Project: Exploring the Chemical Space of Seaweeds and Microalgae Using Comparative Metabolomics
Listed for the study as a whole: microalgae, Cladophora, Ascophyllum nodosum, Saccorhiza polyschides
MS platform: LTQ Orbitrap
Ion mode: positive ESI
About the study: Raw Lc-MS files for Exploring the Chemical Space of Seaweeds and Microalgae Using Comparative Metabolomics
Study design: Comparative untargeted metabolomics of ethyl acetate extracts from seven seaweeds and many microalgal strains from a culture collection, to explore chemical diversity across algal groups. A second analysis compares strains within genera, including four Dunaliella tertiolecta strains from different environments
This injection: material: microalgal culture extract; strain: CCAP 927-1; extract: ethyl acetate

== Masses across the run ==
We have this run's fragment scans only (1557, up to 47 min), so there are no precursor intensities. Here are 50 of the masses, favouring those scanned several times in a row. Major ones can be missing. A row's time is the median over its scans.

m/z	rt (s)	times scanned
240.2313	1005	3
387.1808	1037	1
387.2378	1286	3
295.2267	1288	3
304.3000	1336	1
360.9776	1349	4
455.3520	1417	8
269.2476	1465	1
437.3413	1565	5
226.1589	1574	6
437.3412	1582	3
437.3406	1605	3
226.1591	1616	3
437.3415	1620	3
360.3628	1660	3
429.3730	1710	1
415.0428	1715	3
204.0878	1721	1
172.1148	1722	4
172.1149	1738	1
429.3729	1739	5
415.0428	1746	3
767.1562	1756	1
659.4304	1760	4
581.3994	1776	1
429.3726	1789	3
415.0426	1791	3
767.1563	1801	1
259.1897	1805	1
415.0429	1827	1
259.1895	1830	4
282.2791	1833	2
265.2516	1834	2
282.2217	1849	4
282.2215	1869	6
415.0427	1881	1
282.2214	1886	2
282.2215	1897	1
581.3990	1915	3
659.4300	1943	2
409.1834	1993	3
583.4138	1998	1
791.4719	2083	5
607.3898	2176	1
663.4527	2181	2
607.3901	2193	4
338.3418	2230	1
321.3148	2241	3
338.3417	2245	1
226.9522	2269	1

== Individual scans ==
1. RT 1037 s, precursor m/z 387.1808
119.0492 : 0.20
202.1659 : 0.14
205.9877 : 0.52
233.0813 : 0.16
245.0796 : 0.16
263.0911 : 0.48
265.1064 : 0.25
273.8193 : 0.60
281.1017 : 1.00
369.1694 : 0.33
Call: Likely formula C22H26O6 ([M+H]+, ion C22H27O6+). A better scan would help confirm this. Estimated probability 0.70.
Peak formulas, by exact mass: 369.1694: C22H25O5+ (H2O lost); 281.1017: C14H17O6+; 265.1064: C14H17O5+; 263.0911: C14H15O5+; 233.0813: C13H13O4+; 119.0492: C8H7O+
Candidates for C22H26O6 [M+H]+, with the chance of each: Cc1ccc(C2OC3COC(c4ccc(C)cc4)OC3C(C(O)CO)O2)cc1: 0.07; Cc1ccc(COC2OC3COC(c4ccc(C)cc4)OC3C(O)C2O)cc1: 0.04; none of these: 0.89

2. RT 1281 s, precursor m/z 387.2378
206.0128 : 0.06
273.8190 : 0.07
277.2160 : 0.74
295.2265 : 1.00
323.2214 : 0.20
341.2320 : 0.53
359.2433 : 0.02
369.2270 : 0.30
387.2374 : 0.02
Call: Likely formula C20H34O7 ([M+H]+, ion C20H35O7+). Estimated probability 0.92.
Peak formulas, by exact mass: 387.2374: C20H35O7+ precursor; 369.2270: C20H33O6+ (H2O lost); 341.2320: C19H33O5+ (CH2O2 lost); 323.2214: C19H31O4+ (CH2O2 + H2O lost); 295.2265: C18H31O3+ (C2H4O4 lost); 277.2160: C18H29O2+

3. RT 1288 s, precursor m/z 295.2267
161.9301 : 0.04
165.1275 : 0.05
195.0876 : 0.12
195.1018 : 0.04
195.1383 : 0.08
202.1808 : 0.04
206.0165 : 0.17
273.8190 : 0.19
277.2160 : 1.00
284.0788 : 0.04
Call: Likely formula C18H30O3 ([M+H]+, ion C18H31O3+). Estimated probability 0.98.
Peak formulas, by exact mass: 277.2160: C18H29O2+ (H2O lost); 195.1383: C12H19O2+; 165.1275: C11H17O+

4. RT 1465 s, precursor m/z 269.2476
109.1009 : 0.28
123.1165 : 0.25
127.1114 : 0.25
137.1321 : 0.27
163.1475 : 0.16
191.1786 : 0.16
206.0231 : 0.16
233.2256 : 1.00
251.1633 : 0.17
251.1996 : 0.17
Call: Likely formula C17H32O2 ([M+H]+, ion C17H33O2+). Estimated probability 0.91.
Peak formulas, by exact mass: 233.2256: C17H29+ (2 H2O lost); 191.1786: C14H23+; 137.1321: C10H17+; 127.1114: C8H15O+; 123.1165: C9H15+; 109.1009: C8H13+
Candidates for C17H32O2 [M+H]+, with the chance of each: CC1CC(C(C)(C)C2CCC(O)C(C)C2)CCC1O: 0.07; CC(O)CC1C(C)(O)CCC2C(C)(C)CCCC21C: 0.06; CCC1(O)CCC2C(C)(C)CCCC2(C)C1CCO: 0.03; none of these: 0.84

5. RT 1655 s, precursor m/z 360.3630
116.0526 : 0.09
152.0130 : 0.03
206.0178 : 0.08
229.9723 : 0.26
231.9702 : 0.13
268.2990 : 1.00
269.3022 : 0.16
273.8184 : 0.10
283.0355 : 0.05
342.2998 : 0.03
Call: Likely Cetalkonium, CCCCCCCCCCCCCCCC[N+](C)(C)Cc1ccccc1 or a close isomer (C25H46N, [M]+). Estimated probability 0.81. Likely class: Benzene and substituted derivatives.
Peak formulas, by exact mass: 268.2990: C18H38N+ (C7H8 lost)

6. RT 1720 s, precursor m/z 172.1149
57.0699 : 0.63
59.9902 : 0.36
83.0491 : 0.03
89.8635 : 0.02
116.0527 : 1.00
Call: Likely formula C9H17NS ([M+H]+, ion C9H18NS+). Estimated probability 0.79.
Peak formulas, by exact mass: 116.0527: C5H10NS+ (C4H8 lost); 59.9902: CH2NS+; 57.0699: C4H9+
Candidates for C9H17NS [M+H]+, with the chance of each: CC1=NC(CC(C)C)SC1C: 0.13; none of these: 0.87

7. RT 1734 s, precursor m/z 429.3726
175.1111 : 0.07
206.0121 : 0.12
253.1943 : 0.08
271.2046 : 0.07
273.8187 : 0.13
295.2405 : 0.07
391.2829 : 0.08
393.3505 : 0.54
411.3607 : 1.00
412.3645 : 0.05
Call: Likely formula C29H48O2 ([M+H]+, ion C29H49O2+).

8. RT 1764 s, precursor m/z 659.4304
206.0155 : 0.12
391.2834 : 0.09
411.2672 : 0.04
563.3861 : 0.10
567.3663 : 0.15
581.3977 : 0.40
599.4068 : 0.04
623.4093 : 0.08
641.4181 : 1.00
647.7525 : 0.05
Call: [M+H]+ of C42H58O6: Fucoxanthin, CC(=O)OC1CC(C)(C)C(=C=CC(C)=CC=CC(C)=CC=CC=C(C)C=CC=C(C)C(=O)CC23OC2(C)CC(O)CC3(C)C)C(C)(O)C1. Estimated probability 0.90.
Peak formulas, by exact mass: 641.4181: C42H57O5+ (H2O lost); 623.4093: C42H55O4+ (2 H2O lost); 581.3977: C40H53O3+ (C2H6O3 lost); 567.3663: C35H51O6+ (C7H8 lost); 411.2672: C30H35O+; 391.2834: C24H39O4+
Candidates for C42H58O6 [M+H]+, with the chance of each: Fucoxanthin, CC(=O)OC1CC(C)(C)C(=C=CC(C)=CC=CC(C)=CC=CC=C(C)C=CC=C(C)C(=O)CC23OC2(C)CC(O)CC3(C)C)C(C)(O)C1: 0.90; none of these: 0.10

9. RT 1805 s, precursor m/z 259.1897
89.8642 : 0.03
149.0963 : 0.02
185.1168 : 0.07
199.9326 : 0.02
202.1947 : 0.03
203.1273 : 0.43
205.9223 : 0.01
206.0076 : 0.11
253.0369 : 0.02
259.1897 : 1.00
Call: Likely formula C14H26O4 ([M+H]+, ion C14H27O4+). A better scan would help confirm this. Estimated probability 0.79.
Peak formulas, by exact mass: 259.1897: C14H27O4+ precursor; 203.1273: C10H19O4+ (C4H8 lost); 185.1168: C10H17O3+ (C4H10O lost)
Candidates for C14H26O4 [M+H]+, with the chance of each: dibutyladipate, CCCCOC(=O)CCCCC(=O)OCCCC: 0.08; Diisobutyl adipate, CC(C)COC(=O)CCCCC(=O)OCC(C)C: 0.04; 10-butoxy-10-oxodecanoic acid, CCCCOC(=O)CCCCCCCCC(=O)O (in silico): 0.03; none of these: 0.85

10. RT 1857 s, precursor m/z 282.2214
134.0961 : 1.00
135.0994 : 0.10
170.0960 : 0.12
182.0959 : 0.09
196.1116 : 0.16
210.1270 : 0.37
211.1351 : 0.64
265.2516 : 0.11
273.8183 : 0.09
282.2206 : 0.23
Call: Likely formula C20H27N ([M+H]+, ion C20H28N+). Estimated probability 0.96. Likely class: Benzene and substituted derivatives.
Peak formulas, by exact mass: 282.2206: C20H28N+ precursor; 211.1351: C15H17N+•; 210.1270: C15H16N+ (C5H12 lost); 196.1116: C14H14N+ (C6H14 lost); 182.0959: C13H12N+; 170.0960: C12H12N+; 134.0961: C9H12N+
Candidates for C20H27N [M+H]+, with the chance of each: N-phenyl-4-(2,4,4-trimethylpentan-2-yl)aniline, CC(C)(C)CC(C)(C)c1ccc(Nc2ccccc2)cc1: 0.32; DBDPA, CC(C)(C)c1ccc(Nc2ccc(C(C)(C)C)cc2)cc1: 0.04; none of these: 0.64

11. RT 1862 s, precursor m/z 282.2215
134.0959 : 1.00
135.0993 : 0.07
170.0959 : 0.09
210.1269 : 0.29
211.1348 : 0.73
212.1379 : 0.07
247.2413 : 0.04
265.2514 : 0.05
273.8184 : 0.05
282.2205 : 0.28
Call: Likely formula C20H27N ([M+H]+, ion C20H28N+). Estimated probability 0.99. Likely class: Benzene and substituted derivatives.
Peak formulas, by exact mass: 282.2205: C20H28N+ precursor; 211.1348: C15H17N+•; 210.1269: C15H16N+ (C5H12 lost); 170.0959: C12H12N+; 134.0959: C9H12N+
Candidates for C20H27N [M+H]+, with the chance of each: N-phenyl-4-(2,4,4-trimethylpentan-2-yl)aniline, CC(C)(C)CC(C)(C)c1ccc(Nc2ccccc2)cc1: 0.32; DBDPA, CC(C)(C)c1ccc(Nc2ccc(C(C)(C)C)cc2)cc1: 0.04; none of these: 0.64

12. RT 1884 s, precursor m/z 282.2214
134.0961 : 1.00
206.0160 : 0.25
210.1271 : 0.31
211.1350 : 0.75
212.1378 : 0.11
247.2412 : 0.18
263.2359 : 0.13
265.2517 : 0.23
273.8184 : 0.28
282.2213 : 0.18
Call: Likely formula C20H27N ([M+H]+, ion C20H28N+). Estimated probability 0.93. Likely class: Benzene and substituted derivatives.
Peak formulas, by exact mass: 282.2213: C20H28N+ precursor; 211.1350: C15H17N+•; 210.1271: C15H16N+ (C5H12 lost); 134.0961: C9H12N+
Candidates for C20H27N [M+H]+, with the chance of each: N-phenyl-4-(2,4,4-trimethylpentan-2-yl)aniline, CC(C)(C)CC(C)(C)c1ccc(Nc2ccccc2)cc1: 0.32; DBDPA, CC(C)(C)c1ccc(Nc2ccc(C(C)(C)C)cc2)cc1: 0.04; none of these: 0.64

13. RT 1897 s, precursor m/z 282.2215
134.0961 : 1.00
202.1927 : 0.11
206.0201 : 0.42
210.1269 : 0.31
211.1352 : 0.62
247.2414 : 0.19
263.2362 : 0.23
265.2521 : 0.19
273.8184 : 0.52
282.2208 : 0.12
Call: Likely formula C20H27N ([M+H]+, ion C20H28N+). Estimated probability 0.83.
Peak formulas, by exact mass: 282.2208: C20H28N+ precursor; 211.1352: C15H17N+•; 210.1269: C15H16N+ (C5H12 lost); 134.0961: C9H12N+
Candidates for C20H27N [M+H]+, with the chance of each: N-phenyl-4-(2,4,4-trimethylpentan-2-yl)aniline, CC(C)(C)CC(C)(C)c1ccc(Nc2ccccc2)cc1: 0.20; DBDPA, CC(C)(C)c1ccc(Nc2ccc(C(C)(C)C)cc2)cc1: 0.06; none of these: 0.74

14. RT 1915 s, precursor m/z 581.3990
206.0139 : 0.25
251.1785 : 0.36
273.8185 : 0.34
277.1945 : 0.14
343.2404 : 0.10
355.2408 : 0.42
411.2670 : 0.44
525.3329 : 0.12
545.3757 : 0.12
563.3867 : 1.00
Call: Likely formula C40H52O3 ([M+H]+, ion C40H53O3+). Estimated probability 0.75. Likely class: Prenol lipids.
Peak formulas, by exact mass: 563.3867: C40H51O2+ (H2O lost); 411.2670: C30H35O+; 277.1945: C21H25+; 251.1785: C19H23+

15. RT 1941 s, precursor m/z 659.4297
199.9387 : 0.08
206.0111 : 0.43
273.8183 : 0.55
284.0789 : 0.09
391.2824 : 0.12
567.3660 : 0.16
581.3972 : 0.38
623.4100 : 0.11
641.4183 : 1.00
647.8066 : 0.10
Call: [M+H]+ of C42H58O6; best candidate, uncertain: Fucoxanthin, CC(=O)OC1CC(C)(C)C(=C=CC(C)=CC=CC(C)=CC=CC=C(C)C=CC=C(C)C(=O)CC23OC2(C)CC(O)CC3(C)C)C(C)(O)C1. Estimated probability 0.64. Likely class: Prenol lipids. A better scan would help confirm this.
Peak formulas, by exact mass: 641.4183: C42H57O5+ (H2O lost); 623.4100: C42H55O4+ (2 H2O lost); 581.3972: C40H53O3+ (C2H6O3 lost)
Candidates for C42H58O6 [M+H]+, with the chance of each: Fucoxanthin, CC(=O)OC1CC(C)(C)C(=C=CC(C)=CC=CC(C)=CC=CC=C(C)C=CC=C(C)C(=O)CC23OC2(C)CC(O)CC3(C)C)C(C)(O)C1: 0.64; CC(=O)OC1CC(O)C(=C=C(C)C(C)=CC=CC(C)=CC=CC=C(C)C=CC=C(C)C(=O)CC23OC2(C)CC(O)CC3(C)C)C(C)(C)C1: 0.03; CC(=O)OC1CC(C)(C)C(=CCC(C)=CC=CC(C)=CC=CC=C(C)C=CC=C(C)C(=O)CC23OC2(C)CC(O)CC32CC2)C(C)(O)C1: 0.03; none of these: 0.30

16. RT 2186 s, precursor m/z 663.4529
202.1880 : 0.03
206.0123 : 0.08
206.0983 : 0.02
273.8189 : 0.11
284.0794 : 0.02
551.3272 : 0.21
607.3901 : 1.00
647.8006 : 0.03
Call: [M+H]+ of C42H63O4P, probably Tris(2,4-di-tert-butylphenyl)phosphate, CC(C)(C)c1ccc(OP(=O)(Oc2ccc(C(C)(C)C)cc2C(C)(C)C)Oc2ccc(C(C)(C)C)cc2C(C)(C)C)c(C(C)(C)C)c1. Estimated probability 0.82. Likely class: Organic phosphoric acids and derivatives. A better scan would help confirm this.
Peak formulas, by exact mass: 607.3901: C38H56O4P+ (C4H8 lost); 551.3272: C34H48O4P+
Candidates for C42H63O4P [M+H]+, with the chance of each: Tris(2,4-di-tert-butylphenyl)phosphate, CC(C)(C)c1ccc(OP(=O)(Oc2ccc(C(C)(C)C)cc2C(C)(C)C)Oc2ccc(C(C)(C)C)cc2C(C)(C)C)c(C(C)(C)C)c1: 0.82; none of these: 0.18

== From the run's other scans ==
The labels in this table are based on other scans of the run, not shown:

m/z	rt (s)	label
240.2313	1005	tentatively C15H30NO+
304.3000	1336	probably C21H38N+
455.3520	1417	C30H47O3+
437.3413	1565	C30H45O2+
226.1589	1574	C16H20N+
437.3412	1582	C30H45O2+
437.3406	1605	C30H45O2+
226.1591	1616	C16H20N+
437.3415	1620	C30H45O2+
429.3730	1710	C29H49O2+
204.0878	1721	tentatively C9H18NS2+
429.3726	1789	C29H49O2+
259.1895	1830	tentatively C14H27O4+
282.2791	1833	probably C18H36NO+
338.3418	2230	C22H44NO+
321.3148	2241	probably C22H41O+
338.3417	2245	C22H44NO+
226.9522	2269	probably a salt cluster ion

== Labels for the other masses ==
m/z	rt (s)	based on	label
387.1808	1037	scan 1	probably C22H26O6 [M+H]+
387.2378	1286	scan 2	probably C20H34O7 [M+H]+
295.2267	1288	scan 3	probably C18H30O3 [M+H]+
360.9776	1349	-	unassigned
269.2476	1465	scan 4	probably C17H32O2 [M+H]+
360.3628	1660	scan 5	likely Cetalkonium or an isomer, C25H46N [M]+, usually a lab contaminant
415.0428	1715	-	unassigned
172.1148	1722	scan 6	probably C9H17NS [M+H]+
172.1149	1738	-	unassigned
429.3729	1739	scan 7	probably C29H48O2 [M+H]+
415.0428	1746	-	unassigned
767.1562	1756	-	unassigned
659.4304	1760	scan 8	Fucoxanthin, C42H58O6 [M+H]+
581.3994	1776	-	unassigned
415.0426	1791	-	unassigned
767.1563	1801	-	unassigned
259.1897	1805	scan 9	probably C14H26O4 [M+H]+
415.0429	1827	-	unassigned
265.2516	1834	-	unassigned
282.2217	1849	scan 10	probably C20H27N [M+H]+
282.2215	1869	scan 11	probably C20H27N [M+H]+
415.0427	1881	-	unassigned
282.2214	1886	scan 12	probably C20H27N [M+H]+
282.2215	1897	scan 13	probably C20H27N [M+H]+
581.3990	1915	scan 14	probably C40H52O3 [M+H]+
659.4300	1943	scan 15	tentatively Fucoxanthin, C42H58O6 [M+H]+
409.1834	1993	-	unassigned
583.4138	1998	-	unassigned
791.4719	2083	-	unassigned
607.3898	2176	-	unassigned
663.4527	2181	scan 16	likely Tris(2,4-di-tert-butylphenyl)phosphate, C42H63O4P [M+H]+, usually a lab contaminant
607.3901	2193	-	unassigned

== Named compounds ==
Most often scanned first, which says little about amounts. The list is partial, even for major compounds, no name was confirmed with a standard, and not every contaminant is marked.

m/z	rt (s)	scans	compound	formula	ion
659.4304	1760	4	Fucoxanthin	C42H58O6	[M+H]+
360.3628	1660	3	likely Cetalkonium or an isomer, usually a lab contaminant	C25H46N	[M]+
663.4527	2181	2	likely Tris(2,4-di-tert-butylphenyl)phosphate, usually a lab contaminant	C42H63O4P	[M+H]+